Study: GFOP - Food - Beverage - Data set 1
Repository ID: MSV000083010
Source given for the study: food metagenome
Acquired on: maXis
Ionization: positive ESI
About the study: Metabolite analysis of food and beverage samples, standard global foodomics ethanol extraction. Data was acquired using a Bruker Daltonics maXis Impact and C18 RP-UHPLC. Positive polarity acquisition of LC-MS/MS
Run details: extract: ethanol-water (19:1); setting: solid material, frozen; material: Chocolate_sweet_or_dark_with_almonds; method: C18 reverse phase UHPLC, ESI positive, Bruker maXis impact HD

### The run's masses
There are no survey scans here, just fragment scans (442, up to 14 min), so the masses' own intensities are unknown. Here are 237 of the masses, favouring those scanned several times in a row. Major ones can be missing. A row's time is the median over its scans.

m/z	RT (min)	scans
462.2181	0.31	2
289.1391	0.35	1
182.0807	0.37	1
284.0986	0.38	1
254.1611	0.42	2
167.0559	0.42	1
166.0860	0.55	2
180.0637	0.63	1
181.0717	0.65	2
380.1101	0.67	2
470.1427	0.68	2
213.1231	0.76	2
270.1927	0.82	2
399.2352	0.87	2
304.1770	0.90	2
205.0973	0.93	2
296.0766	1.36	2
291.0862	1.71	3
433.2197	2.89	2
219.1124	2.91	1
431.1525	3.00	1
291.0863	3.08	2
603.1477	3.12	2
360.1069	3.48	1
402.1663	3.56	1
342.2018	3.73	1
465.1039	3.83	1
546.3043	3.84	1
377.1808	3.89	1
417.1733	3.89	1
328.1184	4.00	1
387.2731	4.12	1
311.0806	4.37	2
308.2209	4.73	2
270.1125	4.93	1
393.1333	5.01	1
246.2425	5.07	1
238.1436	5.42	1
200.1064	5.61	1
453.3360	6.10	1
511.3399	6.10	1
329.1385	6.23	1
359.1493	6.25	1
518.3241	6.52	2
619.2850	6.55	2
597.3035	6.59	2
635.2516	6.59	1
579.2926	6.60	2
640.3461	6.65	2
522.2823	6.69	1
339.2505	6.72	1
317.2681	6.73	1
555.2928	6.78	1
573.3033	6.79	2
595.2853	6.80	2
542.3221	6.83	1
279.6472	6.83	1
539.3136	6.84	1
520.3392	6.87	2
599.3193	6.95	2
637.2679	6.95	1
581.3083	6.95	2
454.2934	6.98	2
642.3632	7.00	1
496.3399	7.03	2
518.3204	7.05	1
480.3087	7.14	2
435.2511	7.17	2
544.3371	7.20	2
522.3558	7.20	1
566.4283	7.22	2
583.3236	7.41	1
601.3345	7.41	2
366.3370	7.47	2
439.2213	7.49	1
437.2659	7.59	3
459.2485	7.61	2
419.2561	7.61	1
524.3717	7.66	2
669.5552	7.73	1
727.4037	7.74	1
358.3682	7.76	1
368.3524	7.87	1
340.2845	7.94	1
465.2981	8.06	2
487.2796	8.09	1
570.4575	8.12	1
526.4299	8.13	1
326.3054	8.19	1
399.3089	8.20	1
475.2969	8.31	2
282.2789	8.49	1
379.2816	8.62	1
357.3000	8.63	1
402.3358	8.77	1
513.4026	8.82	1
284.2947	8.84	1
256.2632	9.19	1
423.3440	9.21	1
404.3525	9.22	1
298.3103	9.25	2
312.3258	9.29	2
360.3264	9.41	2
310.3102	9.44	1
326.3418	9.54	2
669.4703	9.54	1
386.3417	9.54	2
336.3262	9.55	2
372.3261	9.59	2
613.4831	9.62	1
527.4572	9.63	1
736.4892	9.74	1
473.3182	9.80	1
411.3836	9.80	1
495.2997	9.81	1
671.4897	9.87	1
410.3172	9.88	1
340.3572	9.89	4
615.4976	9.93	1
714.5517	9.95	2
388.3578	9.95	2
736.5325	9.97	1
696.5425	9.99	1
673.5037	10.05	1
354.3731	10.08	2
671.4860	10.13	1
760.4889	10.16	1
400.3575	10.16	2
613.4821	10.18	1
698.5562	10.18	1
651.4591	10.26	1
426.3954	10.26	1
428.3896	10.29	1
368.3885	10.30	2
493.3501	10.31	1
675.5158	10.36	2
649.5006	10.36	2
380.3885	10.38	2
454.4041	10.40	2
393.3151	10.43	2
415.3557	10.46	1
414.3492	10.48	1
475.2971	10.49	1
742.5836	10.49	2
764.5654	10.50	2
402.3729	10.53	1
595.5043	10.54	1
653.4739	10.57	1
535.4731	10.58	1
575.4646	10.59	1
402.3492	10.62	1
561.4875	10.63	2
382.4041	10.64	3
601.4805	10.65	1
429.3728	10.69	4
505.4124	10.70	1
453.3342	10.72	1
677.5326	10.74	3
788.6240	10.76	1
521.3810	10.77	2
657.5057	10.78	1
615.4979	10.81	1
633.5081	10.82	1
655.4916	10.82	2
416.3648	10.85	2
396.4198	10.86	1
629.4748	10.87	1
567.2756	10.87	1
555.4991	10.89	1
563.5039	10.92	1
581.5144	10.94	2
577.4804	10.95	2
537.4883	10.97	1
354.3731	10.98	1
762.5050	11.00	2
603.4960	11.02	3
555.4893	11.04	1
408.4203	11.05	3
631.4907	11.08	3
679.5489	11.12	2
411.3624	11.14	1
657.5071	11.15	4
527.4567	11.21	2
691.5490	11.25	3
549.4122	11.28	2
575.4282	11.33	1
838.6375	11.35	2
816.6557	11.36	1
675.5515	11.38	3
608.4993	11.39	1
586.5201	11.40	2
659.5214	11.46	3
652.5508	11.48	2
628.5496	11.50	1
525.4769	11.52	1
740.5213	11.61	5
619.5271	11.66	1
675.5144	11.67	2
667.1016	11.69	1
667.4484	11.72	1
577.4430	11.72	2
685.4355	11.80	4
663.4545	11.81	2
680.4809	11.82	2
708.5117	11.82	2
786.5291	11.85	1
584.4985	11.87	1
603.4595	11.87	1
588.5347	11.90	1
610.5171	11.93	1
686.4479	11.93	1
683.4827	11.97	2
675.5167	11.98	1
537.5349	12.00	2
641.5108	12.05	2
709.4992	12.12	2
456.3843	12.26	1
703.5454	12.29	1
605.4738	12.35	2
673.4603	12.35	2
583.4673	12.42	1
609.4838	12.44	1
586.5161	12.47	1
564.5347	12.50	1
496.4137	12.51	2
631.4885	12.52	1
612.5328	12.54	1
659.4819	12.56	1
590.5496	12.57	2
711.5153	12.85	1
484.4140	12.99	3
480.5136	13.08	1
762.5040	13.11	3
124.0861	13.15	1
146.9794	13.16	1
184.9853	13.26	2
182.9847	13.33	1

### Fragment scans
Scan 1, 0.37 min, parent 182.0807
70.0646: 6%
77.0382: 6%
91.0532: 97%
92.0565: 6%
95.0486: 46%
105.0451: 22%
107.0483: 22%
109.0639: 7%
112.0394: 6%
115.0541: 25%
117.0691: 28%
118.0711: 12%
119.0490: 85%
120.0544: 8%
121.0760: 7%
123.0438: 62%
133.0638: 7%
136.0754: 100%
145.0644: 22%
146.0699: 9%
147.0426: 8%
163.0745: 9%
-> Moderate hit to Tyrosine, NC(Cc1ccc(O)cc1)C(=O)O; C9H11NO3 as [M+H]+. The formula is firmer than the structure.
Annotated peaks:
- 136.0754: C8H10NO+ (CH2O2 lost)
- 123.0438: C7H7O2+ (C2H5NO lost)
- 119.0490: C8H7O+ (CH5NO2 lost)
- 107.0483: C7H7O+ (C2H5NO2 lost)
- 95.0486: C6H7O+ (C3H5NO2 lost)
- 91.0532: C7H7+ (C2H5NO3 lost)
- 77.0382: C6H5+

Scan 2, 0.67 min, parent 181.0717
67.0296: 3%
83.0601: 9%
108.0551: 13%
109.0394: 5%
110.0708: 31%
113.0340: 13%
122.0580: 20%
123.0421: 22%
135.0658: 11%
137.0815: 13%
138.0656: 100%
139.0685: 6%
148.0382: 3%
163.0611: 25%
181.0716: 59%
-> C7H8N4O2, seen as [M+H]+. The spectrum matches Theobromine, Cn1cnc2c1c(=O)[nH]c(=O)n2C (MSI level 2).
Annotated peaks:
- 181.0716: precursor
- 163.0611: C7H7N4O+ (H2O lost)
- 138.0656: C6H8N3O+ (HNCO lost)
- 137.0815: C6H9N4+ (CO2 lost)
- 135.0658: C6H7N4+ (CH2O2 lost)
- 123.0421: C5H5N3O+•
- 122.0580: C5H6N4+•
- 113.0340: C4H5N2O2+ (C3H4N2 lost)
- 110.0708: C5H8N3+ (C2HNO2 lost)
- 109.0394: C5H5N2O+ (C2H4N2O lost)
- 108.0551: C5H6N3+ (C2H3NO2 lost)
- 83.0601: C4H7N2+ (C3H2N2O2 lost)
- 67.0296: C3H3N2+

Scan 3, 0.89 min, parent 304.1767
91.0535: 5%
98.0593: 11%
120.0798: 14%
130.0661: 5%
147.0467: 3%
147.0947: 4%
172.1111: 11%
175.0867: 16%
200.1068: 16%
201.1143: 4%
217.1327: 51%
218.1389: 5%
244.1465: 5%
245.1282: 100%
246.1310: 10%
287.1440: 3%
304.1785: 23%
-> [M+H]+ of C15H21N5O2; probably N=C(N)NCCCC1NC(=O)C(Cc2ccccc2)NC1=O or a near isomer. Estimated probability 0.79.
Annotated peaks:
- 304.1785: precursor
- 245.1282: C14H17N2O2+ (CH5N3 lost)
- 217.1327: C13H17N2O+ (C2H5N3O lost)
- 200.1068: C13H14NO+
- 175.0867: C10H11N2O+
- 172.1111: C12H14N+
- 120.0798: C8H10N+
- 98.0593: C5H8NO+
- 91.0535: C7H7+

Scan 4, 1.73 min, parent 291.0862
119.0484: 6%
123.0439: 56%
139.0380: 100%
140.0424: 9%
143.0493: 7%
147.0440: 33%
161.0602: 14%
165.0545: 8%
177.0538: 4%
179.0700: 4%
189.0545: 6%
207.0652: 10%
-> Neutral formula C15H14O6 ([M+H]+); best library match epicatechin, SMILES Oc1cc(O)c2c(c1)OC(c1ccc(O)c(O)c1)C(O)C2. Ambiguous: 3`,4,4`,5,7-Pentahydroxyflavan (Oc1cc(O)c2c(c1)OC(c1ccc(O)c(O)c1)CC2O) fits too.
Annotated peaks:
- 207.0652: C11H11O4+ (C4H4O2 lost)
- 189.0545: C11H9O3+
- 179.0700: C10H11O3+
- 177.0538: C10H9O3+
- 165.0545: C9H9O3+
- 147.0440: C9H7O2+
- 143.0493: C10H7O+
- 139.0380: C7H7O3+
- 123.0439: C7H7O2+
- 119.0484: C8H7O+

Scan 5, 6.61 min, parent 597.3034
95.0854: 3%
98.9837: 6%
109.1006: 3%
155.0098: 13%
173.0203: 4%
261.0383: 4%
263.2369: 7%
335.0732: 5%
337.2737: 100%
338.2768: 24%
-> A weak lead: LPI 18:2, C27H49O12P, [M+H]+. Estimated probability 0.67.
Annotated peaks:
- 337.2737: C21H37O3+
- 335.0732: C9H20O11P+
- 263.2369: C18H31O+
- 261.0383: C13H9O6+
- 173.0203: C3H10O6P+
- 155.0098: C3H8O5P+
- 98.9837: H4O4P+

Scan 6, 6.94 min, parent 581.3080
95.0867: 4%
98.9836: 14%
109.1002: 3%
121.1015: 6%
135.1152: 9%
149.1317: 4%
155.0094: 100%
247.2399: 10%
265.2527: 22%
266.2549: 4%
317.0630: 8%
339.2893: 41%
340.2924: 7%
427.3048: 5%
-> A weak lead: LPI 18:1, C27H51O12P, [M+H-H2O]+. Estimated probability 0.54.
Annotated peaks:
- 427.3048: C24H43O6+
- 339.2893: C21H39O3+
- 317.0630: C9H18O10P+
- 155.0094: C3H8O5P+
- 121.1015: C9H13+
- 98.9836: H4O4P+

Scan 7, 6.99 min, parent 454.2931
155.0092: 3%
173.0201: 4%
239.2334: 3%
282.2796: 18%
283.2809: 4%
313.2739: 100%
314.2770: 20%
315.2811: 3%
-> Lipid: LPE 16:0 (C21H44NO7P, [M+H]+).
Annotated peaks:
- 173.0201: C3H10O6P+

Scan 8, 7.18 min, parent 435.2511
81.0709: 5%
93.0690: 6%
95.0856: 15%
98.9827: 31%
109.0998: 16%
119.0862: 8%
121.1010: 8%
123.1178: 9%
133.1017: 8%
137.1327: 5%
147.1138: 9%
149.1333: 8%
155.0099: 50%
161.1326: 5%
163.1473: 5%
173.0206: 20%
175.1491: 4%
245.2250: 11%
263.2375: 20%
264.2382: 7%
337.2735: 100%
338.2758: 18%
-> A weak lead: LPA 18:2, C21H39O7P, [M+H]+. Estimated probability 0.58.
Annotated peaks:
- 337.2735: C21H37O3+ (H3PO4 lost)
- 245.2250: C18H29+
- 173.0206: C3H10O6P+
- 163.1473: C12H19+
- 161.1326: C12H17+
- 155.0099: C3H8O5P+
- 137.1327: C10H17+
- 121.1010: C9H13+
- 109.0998: C8H13+
- 95.0856: C7H11+
- 93.0690: C7H9+

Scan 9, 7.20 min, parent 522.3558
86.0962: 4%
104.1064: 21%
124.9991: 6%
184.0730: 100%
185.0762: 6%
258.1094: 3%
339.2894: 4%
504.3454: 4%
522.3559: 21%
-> Lipid: LPC 18:1 (C26H52NO7P, [M+H]+).
Annotated peaks:
- 522.3559: precursor
- 339.2894: C21H39O3+
- 184.0730: C5H15NO4P+
- 124.9991: C2H6O4P+
- 104.1064: C5H14NO+

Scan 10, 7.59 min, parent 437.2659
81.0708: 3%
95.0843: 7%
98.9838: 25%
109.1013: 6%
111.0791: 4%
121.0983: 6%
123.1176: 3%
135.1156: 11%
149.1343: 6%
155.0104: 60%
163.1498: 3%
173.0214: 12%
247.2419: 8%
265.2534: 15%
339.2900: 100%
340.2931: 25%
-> Lipid LPA 18:1 (C21H41O7P, [M+H]+), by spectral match. Double-bond position and branching are not determined.
Annotated peaks:
- 247.2419: C18H31+
- 155.0104: C3H8O5P+
- 135.1156: C10H15+
- 111.0791: C7H11O+
- 109.1013: C8H13+
- 98.9838: H4O4P+
- 95.0843: C7H11+

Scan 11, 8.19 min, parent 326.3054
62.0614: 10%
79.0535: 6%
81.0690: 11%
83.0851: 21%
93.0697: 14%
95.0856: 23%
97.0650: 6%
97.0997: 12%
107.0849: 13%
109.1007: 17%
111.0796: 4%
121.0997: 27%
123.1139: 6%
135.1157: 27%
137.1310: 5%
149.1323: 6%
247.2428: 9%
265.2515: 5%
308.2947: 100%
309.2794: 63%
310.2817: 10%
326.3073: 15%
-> A weak lead: NAE 18:1, C20H39NO2, [M+H]+. Estimated probability 0.52.
Annotated peaks:
- 326.3073: precursor
- 308.2947: C20H38NO+ (H2O lost)
- 265.2515: C18H33O+ (C2H7NO lost)
- 149.1323: C11H17+
- 137.1310: C10H17+
- 135.1157: C10H15+
- 121.0997: C9H13+
- 111.0796: C7H11O+
- 109.1007: C8H13+
- 107.0849: C8H11+
- 97.0650: C6H9O+
- 95.0856: C7H11+
- 93.0697: C7H9+
- 83.0851: C6H11+
- 81.0690: C6H9+
- 79.0535: C6H7+

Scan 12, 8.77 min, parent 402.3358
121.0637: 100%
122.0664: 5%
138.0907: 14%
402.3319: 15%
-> A weak lead: FA 18:1 amide of tyramine, C26H43NO2, [M+H]+. Estimated probability 0.57.
Annotated peaks:
- 402.3319: precursor
- 138.0907: C8H12NO+
- 121.0637: C8H9O+

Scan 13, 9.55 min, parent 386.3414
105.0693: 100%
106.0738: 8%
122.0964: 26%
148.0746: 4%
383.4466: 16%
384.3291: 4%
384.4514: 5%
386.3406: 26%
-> A weak lead: FA 18:1 amide of phenethylamine, C26H43NO, [M+H]+. Estimated probability 0.65.
Annotated peaks:
- 386.3406: precursor
- 122.0964: C8H12N+
- 105.0693: C8H9+

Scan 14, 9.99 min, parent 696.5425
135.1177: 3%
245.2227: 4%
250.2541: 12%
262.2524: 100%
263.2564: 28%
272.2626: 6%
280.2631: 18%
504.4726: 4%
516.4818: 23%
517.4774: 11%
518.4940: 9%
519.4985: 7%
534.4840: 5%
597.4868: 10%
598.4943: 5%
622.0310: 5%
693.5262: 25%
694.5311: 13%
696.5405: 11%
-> Likely the lipid HexCer 34:3;O2 (C40H73NO8, [M+H]+). A better scan would help confirm this. Estimated probability 0.75.
Annotated peaks:
- 696.5405: precursor
- 597.4868: C39H65O4+
- 534.4840: C34H64NO3+
- 280.2631: C18H34NO+
- 262.2524: C18H32N+

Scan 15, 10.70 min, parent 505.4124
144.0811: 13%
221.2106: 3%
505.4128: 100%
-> [M+Na]+ of C32H54N2O; probably Tryptamide 482.4, CCCCCCCCCCCCCCCCCCCCCC(=O)NCCc1c[nH]c2ccccc12 or a near isomer. Estimated probability 0.73. Class: Indoles and derivatives. This ion alone may not settle the call.
Annotated peaks:
- 505.4128: precursor
- 144.0811: C10H10N+

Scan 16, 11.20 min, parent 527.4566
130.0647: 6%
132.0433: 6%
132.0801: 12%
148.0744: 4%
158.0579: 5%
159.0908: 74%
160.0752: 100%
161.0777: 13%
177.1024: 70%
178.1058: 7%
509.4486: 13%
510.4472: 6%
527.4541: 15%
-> [M+H]+ of C34H58N2O2; probably N-lignoceroyl-5-hydroxytryptamide, CCCCCCCCCCCCCCCCCCCCCCCC(=O)NCCc1c[nH]c2ccc(O)cc12 or a near isomer. Estimated probability 0.79.
Annotated peaks:
- 527.4541: precursor
- 177.1024: C10H13N2O+
- 160.0752: C10H10NO+
- 159.0908: C10H11N2+
- 132.0801: C9H10N+
- 132.0433: C8H6NO+
- 130.0647: C9H8N+

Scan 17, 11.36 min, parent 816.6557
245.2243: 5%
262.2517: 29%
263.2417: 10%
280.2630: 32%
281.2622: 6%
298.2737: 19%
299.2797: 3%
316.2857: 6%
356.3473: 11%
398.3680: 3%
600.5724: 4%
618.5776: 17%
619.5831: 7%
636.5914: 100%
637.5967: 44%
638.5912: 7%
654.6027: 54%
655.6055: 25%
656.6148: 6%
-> A weak lead: HexCer 40:1;O4, C46H89NO10, [M+H]+. Estimated probability 0.67.
Annotated peaks:
- 656.6148: C40H82NO5+
- 654.6027: C40H80NO5+
- 636.5914: C40H78NO4+
- 618.5776: C40H76NO3+
- 298.2737: C18H36NO2+
- 280.2630: C18H34NO+
- 262.2517: C18H32N+

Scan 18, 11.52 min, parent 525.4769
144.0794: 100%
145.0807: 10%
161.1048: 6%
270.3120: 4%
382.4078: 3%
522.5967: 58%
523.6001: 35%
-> Tentatively N-Pentacosanoyltryptamine, CCCCCCCCCCCCCCCCCCCCCCCCC(=O)NCCc1c[nH]c2ccccc12 or a related isomer (C35H60N2O, [M+H]+). Estimated probability 0.63. Class: Indoles and derivatives.
Annotated peaks:
- 144.0794: C10H10N+

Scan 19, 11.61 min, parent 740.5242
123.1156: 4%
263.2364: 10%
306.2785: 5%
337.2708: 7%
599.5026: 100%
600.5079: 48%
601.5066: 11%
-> phosphatidylethanolamine; PE 36:4; C41H74NO8P; [M+H]+. Sum composition; the individual chains are not resolved.
Annotated peaks:
- 599.5026: C39H67O4+
- 306.2785: C20H36NO+
- 263.2364: C18H31O+

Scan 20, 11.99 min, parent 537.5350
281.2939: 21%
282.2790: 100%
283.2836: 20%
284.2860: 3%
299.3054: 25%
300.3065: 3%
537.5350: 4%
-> Tentatively N-[2-(hexadecanoylamino)ethyl]hexadecanamide, CCCCCCCCCCCCCCCC(=O)NCCNC(=O)CCCCCCCCCCCCCCC or a related isomer (C34H68N2O2, [M+H]+). Estimated probability 0.68.
Annotated peaks:
- 537.5350: precursor
- 299.3054: C18H39N2O+
- 282.2790: C18H36NO+
- 281.2939: C18H37N2+

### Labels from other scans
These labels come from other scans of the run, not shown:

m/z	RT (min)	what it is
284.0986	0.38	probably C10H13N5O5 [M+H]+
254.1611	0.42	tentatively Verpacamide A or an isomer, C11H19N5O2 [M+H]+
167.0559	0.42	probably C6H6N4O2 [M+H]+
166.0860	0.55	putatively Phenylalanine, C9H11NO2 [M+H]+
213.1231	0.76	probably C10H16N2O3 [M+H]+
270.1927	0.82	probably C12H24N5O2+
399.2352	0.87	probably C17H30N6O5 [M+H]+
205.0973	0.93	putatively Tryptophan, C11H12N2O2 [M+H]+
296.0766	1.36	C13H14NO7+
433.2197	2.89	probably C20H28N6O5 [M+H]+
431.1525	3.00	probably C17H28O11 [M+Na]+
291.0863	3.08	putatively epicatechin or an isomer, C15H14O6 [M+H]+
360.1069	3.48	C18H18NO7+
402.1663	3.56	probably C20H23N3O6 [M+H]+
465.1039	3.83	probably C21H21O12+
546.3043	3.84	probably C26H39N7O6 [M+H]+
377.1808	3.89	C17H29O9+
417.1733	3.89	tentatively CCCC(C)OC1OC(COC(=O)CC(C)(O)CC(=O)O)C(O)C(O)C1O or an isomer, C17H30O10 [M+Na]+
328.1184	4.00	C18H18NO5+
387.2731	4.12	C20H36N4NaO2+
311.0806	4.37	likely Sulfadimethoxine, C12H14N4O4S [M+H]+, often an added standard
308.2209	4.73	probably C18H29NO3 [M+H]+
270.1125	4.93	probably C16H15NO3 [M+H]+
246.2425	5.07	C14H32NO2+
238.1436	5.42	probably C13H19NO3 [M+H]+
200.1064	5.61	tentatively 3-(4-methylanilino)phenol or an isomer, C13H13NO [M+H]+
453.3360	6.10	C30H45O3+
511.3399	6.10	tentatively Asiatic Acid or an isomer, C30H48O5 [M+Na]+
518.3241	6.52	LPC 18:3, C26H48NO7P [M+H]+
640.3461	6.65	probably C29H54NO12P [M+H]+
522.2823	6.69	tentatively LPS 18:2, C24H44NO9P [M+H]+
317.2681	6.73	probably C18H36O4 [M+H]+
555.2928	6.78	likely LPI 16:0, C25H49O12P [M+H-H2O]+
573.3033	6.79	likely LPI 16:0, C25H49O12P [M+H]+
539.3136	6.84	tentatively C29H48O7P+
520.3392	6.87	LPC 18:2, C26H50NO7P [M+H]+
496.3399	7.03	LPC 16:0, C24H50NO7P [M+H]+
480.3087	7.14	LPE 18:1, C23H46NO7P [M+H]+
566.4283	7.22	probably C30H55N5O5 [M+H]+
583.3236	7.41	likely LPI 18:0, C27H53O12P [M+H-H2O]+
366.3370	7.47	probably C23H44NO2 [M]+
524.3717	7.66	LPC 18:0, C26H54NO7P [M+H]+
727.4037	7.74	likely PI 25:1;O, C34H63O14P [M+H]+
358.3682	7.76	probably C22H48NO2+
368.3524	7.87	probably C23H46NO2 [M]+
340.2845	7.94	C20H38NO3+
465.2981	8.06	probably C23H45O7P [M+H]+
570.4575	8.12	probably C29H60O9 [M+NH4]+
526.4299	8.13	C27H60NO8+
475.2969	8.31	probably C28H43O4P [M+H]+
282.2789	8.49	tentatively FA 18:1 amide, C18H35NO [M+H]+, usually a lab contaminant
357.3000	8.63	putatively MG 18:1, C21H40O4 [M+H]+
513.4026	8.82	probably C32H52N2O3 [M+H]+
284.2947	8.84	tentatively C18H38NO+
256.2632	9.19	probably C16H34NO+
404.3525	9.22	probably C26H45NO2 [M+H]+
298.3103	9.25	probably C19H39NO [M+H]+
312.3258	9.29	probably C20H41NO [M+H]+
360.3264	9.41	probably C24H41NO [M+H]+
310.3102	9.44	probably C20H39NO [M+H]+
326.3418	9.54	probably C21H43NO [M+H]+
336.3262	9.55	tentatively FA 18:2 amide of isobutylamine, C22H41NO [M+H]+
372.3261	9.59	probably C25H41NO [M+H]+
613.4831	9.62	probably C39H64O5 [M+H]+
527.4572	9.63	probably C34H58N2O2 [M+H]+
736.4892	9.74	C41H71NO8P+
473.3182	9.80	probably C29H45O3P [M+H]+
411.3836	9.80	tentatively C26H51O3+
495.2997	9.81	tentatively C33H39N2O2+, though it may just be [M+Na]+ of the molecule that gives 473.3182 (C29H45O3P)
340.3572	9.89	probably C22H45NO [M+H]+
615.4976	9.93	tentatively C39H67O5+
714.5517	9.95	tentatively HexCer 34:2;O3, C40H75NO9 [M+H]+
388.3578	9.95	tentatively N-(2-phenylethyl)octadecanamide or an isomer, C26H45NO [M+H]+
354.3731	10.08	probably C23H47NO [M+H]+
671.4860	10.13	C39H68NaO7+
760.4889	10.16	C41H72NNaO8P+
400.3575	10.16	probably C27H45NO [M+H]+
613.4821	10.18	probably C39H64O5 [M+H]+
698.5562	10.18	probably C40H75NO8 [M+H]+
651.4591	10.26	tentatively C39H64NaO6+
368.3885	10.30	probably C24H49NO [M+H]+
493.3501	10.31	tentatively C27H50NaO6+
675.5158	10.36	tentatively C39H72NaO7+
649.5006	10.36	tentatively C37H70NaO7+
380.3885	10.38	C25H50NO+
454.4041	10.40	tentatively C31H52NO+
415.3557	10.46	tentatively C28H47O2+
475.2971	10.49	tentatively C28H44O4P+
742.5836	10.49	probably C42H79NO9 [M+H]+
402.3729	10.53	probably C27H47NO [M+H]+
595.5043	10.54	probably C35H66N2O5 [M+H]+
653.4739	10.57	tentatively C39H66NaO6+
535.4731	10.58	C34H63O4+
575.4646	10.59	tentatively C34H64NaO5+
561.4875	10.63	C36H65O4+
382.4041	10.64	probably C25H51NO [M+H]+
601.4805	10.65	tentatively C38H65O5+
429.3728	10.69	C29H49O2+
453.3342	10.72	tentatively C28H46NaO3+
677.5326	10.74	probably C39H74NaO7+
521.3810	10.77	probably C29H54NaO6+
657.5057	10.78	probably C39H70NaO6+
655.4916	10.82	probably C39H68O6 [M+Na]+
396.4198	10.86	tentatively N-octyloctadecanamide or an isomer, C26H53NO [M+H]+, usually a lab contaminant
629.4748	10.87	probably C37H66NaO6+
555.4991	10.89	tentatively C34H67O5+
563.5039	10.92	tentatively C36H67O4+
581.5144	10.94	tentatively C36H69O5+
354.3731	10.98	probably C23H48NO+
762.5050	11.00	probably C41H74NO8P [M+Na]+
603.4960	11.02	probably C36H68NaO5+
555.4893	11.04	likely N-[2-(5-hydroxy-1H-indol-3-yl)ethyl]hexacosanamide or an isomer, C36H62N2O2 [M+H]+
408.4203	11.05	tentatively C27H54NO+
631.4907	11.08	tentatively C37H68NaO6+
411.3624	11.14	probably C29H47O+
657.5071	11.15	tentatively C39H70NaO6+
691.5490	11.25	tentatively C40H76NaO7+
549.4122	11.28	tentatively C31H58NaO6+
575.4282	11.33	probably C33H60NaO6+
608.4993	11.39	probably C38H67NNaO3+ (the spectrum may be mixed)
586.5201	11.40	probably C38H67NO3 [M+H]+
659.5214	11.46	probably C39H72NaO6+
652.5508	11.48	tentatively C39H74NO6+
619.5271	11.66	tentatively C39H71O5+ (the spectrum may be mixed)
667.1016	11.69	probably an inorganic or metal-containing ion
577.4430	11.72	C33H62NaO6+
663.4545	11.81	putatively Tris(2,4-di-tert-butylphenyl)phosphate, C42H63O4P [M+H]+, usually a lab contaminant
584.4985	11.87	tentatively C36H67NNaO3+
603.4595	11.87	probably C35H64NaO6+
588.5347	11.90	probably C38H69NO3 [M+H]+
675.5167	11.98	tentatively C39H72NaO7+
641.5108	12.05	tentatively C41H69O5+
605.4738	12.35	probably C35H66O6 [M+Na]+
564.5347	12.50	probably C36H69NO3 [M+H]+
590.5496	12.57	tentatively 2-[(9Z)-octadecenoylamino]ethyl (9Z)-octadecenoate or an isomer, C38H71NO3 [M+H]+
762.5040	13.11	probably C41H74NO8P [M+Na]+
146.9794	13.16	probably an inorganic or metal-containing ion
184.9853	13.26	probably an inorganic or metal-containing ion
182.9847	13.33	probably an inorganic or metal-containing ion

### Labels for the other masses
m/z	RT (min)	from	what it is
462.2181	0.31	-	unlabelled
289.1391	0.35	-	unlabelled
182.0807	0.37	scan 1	tentatively Tyrosine or an isomer, C9H11NO3 [M+H]+
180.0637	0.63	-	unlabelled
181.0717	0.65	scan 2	putatively Theobromine, C7H8N4O2 [M+H]+
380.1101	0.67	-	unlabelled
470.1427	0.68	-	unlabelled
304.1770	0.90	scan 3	likely N=C(N)NCCCC1NC(=O)C(Cc2ccccc2)NC1=O or an isomer, C15H21N5O2 [M+H]+
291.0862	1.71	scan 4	putatively epicatechin or an isomer, C15H14O6 [M+H]+
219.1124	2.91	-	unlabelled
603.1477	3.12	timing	probably [2M+Na]+ of the molecule that gives 291.0863 (putatively epicatechin or an isomer)
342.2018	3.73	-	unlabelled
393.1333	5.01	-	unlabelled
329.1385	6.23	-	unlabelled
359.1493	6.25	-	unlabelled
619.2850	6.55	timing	probably [M+Na]+ of the molecule that gives 597.3035 (tentatively LPI 18:2)
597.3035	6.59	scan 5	tentatively LPI 18:2, C27H49O12P [M+H]+
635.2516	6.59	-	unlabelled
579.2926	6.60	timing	probably [M+H-H2O]+ of the molecule that gives 597.3035 (tentatively LPI 18:2)
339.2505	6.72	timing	probably [M+Na]+ of the molecule that gives 317.2681 (C18H36O4)
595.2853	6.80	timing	probably [M+Na]+ of the molecule that gives 573.3033 (likely LPI 16:0)
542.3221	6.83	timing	probably [M+Na]+ of the molecule that gives 520.3392 (LPC 18:2)
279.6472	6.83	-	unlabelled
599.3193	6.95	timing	probably [M+H]+ of the molecule that gives 581.3083 (tentatively LPI 18:1)
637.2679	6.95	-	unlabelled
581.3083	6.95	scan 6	tentatively LPI 18:1, C27H51O12P [M+H-H2O]+
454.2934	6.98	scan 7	LPE 16:0, C21H44NO7P [M+H]+
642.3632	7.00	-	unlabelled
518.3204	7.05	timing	probably [M+Na]+ of the molecule that gives 496.3399 (LPC 16:0)
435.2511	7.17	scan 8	tentatively LPA 18:2, C21H39O7P [M+H]+
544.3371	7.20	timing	probably [M+Na]+ of the molecule that gives 522.3558 (LPC 18:1)
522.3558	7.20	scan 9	LPC 18:1, C26H52NO7P [M+H]+
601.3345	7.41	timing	probably [M+H]+ of the molecule that gives 583.3236 (likely LPI 18:0)
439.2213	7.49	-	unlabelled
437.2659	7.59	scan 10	putatively LPA 18:1, C21H41O7P [M+H]+
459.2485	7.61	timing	probably [M+Na]+ of the molecule that gives 437.2659 (putatively LPA 18:1)
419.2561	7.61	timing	probably [M+H-H2O]+ of the molecule that gives 437.2659 (putatively LPA 18:1)
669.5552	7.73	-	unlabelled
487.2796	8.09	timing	probably [M+Na]+ of the molecule that gives 465.2981 (C23H45O7P)
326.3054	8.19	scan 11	tentatively NAE 18:1, C20H39NO2 [M+H]+
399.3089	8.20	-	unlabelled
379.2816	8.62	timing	probably [M+Na]+ of the molecule that gives 357.3000 (putatively MG 18:1)
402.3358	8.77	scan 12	tentatively FA 18:1 amide of tyramine, C26H43NO2 [M+H]+
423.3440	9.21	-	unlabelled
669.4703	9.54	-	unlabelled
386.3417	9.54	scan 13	tentatively FA 18:1 amide of phenethylamine, C26H43NO [M+H]+
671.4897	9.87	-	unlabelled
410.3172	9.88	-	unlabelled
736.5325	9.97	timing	probably [M+Na]+ of the molecule that gives 714.5517 (tentatively HexCer 34:2;O3)
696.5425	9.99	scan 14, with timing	likely HexCer 34:3;O2, C40H73NO8 [M+H]+, though it may just be [M+H-H2O]+ of the molecule that gives 714.5517 (tentatively HexCer 34:2;O3)
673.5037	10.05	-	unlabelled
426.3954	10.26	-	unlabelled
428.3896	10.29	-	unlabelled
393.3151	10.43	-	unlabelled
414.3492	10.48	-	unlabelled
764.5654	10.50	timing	probably [M+Na]+ of the molecule that gives 742.5836 (C42H79NO9)
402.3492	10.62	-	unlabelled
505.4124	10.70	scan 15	likely Tryptamide 482.4 or an isomer, C32H54N2O [M+Na]+
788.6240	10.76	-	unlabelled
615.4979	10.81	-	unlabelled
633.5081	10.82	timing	probably [M+H]+ of the molecule that gives 655.4916 (C39H68O6)
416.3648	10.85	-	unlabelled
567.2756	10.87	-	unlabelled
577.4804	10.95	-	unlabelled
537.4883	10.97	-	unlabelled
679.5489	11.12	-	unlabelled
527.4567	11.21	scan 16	likely N-lignoceroyl-5-hydroxytryptamide or an isomer, C34H58N2O2 [M+H]+
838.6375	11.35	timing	probably [M+Na]+ of the molecule that gives 816.6557 (tentatively HexCer 40:1;O4)
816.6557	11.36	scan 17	tentatively HexCer 40:1;O4, C46H89NO10 [M+H]+
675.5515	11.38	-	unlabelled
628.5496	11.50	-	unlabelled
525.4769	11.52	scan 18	tentatively N-Pentacosanoyltryptamine or an isomer, C35H60N2O [M+H]+
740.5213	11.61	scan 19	PE 36:4, C41H74NO8P [M+H]+
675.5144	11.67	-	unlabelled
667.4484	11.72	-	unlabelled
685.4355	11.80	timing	probably [M+Na]+ of the molecule that gives 663.4545 (putatively Tris(2,4-di-tert-butylphenyl)phosphate), usually a lab contaminant
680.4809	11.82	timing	probably [M+NH4]+ of the molecule that gives 663.4545 (putatively Tris(2,4-di-tert-butylphenyl)phosphate), usually a lab contaminant
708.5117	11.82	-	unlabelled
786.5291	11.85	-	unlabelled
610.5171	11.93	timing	probably [M+Na]+ of the molecule that gives 588.5347 (C38H69NO3)
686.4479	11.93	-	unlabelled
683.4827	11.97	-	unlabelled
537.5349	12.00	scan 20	tentatively N-[2-(hexadecanoylamino)ethyl]hexadecanamide or an isomer, C34H68N2O2 [M+H]+, usually a lab contaminant
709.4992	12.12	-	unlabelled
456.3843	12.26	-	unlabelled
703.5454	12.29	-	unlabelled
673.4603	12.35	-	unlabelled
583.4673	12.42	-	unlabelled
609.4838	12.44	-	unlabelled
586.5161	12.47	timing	probably [M+Na]+ of the molecule that gives 564.5347 (C36H69NO3)
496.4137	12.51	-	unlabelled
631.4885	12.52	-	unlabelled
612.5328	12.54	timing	probably [M+Na]+ of the molecule that gives 590.5496 (C38H71NO3)
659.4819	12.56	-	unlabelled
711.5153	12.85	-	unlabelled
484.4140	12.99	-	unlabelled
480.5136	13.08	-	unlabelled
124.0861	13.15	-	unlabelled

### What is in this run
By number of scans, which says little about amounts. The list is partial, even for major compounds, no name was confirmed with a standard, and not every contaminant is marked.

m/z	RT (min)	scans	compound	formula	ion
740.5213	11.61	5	PE 36:4	C41H74NO8P	[M+H]+
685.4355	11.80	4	putatively Tris(2,4-di-tert-butylphenyl)phosphate, usually a lab contaminant	C42H63O4P	probably [M+Na]+
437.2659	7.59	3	putatively LPA 18:1	C21H41O7P	[M+H]+
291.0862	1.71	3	putatively epicatechin or an isomer	C15H14O6	[M+H]+
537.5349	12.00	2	tentatively N-[2-(hexadecanoylamino)ethyl]hexadecanamide or an isomer, usually a lab contaminant	C34H68N2O2	[M+H]+
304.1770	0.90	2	likely N=C(N)NCCCC1NC(=O)C(Cc2ccccc2)NC1=O or an isomer	C15H21N5O2	[M+H]+
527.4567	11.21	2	likely N-lignoceroyl-5-hydroxytryptamide or an isomer	C34H58N2O2	[M+H]+
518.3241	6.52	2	LPC 18:3	C26H48NO7P	[M+H]+
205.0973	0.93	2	putatively Tryptophan	C11H12N2O2	[M+H]+
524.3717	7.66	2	LPC 18:0	C26H54NO7P	[M+H]+
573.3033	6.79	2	likely LPI 16:0	C25H49O12P	[M+H]+
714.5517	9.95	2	tentatively HexCer 34:2;O3	C40H75NO9	[M+H]+
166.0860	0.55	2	putatively Phenylalanine	C9H11NO2	[M+H]+
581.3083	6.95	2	tentatively LPI 18:1	C27H51O12P	[M+H-H2O]+
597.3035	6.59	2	tentatively LPI 18:2	C27H49O12P	[M+H]+
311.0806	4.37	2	likely Sulfadimethoxine, often an added standard	C12H14N4O4S	[M+H]+
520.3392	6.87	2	LPC 18:2	C26H50NO7P	[M+H]+
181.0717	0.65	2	putatively Theobromine	C7H8N4O2	[M+H]+
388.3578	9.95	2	tentatively N-(2-phenylethyl)octadecanamide or an isomer	C26H45NO	[M+H]+
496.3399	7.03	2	LPC 16:0	C24H50NO7P	[M+H]+
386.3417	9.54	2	tentatively FA 18:1 amide of phenethylamine	C26H43NO	[M+H]+
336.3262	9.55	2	tentatively FA 18:2 amide of isobutylamine	C22H41NO	[M+H]+
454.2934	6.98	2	LPE 16:0	C21H44NO7P	[M+H]+
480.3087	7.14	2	LPE 18:1	C23H46NO7P	[M+H]+
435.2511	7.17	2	tentatively LPA 18:2	C21H39O7P	[M+H]+
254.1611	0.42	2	tentatively Verpacamide A or an isomer	C11H19N5O2	[M+H]+
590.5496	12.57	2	tentatively 2-[(9Z)-octadecenoylamino]ethyl (9Z)-octadecenoate or an isomer	C38H71NO3	[M+H]+
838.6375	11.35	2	tentatively HexCer 40:1;O4	C46H89NO10	probably [M+Na]+
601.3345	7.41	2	likely LPI 18:0	C27H53O12P	probably [M+H]+
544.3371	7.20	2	LPC 18:1	C26H52NO7P	probably [M+Na]+
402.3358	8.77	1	tentatively FA 18:1 amide of tyramine	C26H43NO2	[M+H]+
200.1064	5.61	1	tentatively 3-(4-methylanilino)phenol or an isomer	C13H13NO	[M+H]+
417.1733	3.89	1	tentatively CCCC(C)OC1OC(COC(=O)CC(C)(O)CC(=O)O)C(O)C(O)C1O or an isomer	C17H30O10	[M+Na]+
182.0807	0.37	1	tentatively Tyrosine or an isomer	C9H11NO3	[M+H]+
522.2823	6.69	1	tentatively LPS 18:2	C24H44NO9P	[M+H]+
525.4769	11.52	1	tentatively N-Pentacosanoyltryptamine or an isomer	C35H60N2O	[M+H]+
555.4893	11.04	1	likely N-[2-(5-hydroxy-1H-indol-3-yl)ethyl]hexacosanamide or an isomer	C36H62N2O2	[M+H]+
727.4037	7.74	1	likely PI 25:1;O	C34H63O14P	[M+H]+
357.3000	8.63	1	putatively MG 18:1	C21H40O4	[M+H]+
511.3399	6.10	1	tentatively Asiatic Acid or an isomer	C30H48O5	[M+Na]+
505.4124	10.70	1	likely Tryptamide 482.4 or an isomer	C32H54N2O	[M+Na]+
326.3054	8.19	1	tentatively NAE 18:1	C20H39NO2	[M+H]+
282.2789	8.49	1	tentatively FA 18:1 amide, usually a lab contaminant	C18H35NO	[M+H]+
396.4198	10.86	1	tentatively N-octyloctadecanamide or an isomer, usually a lab contaminant	C26H53NO	[M+H]+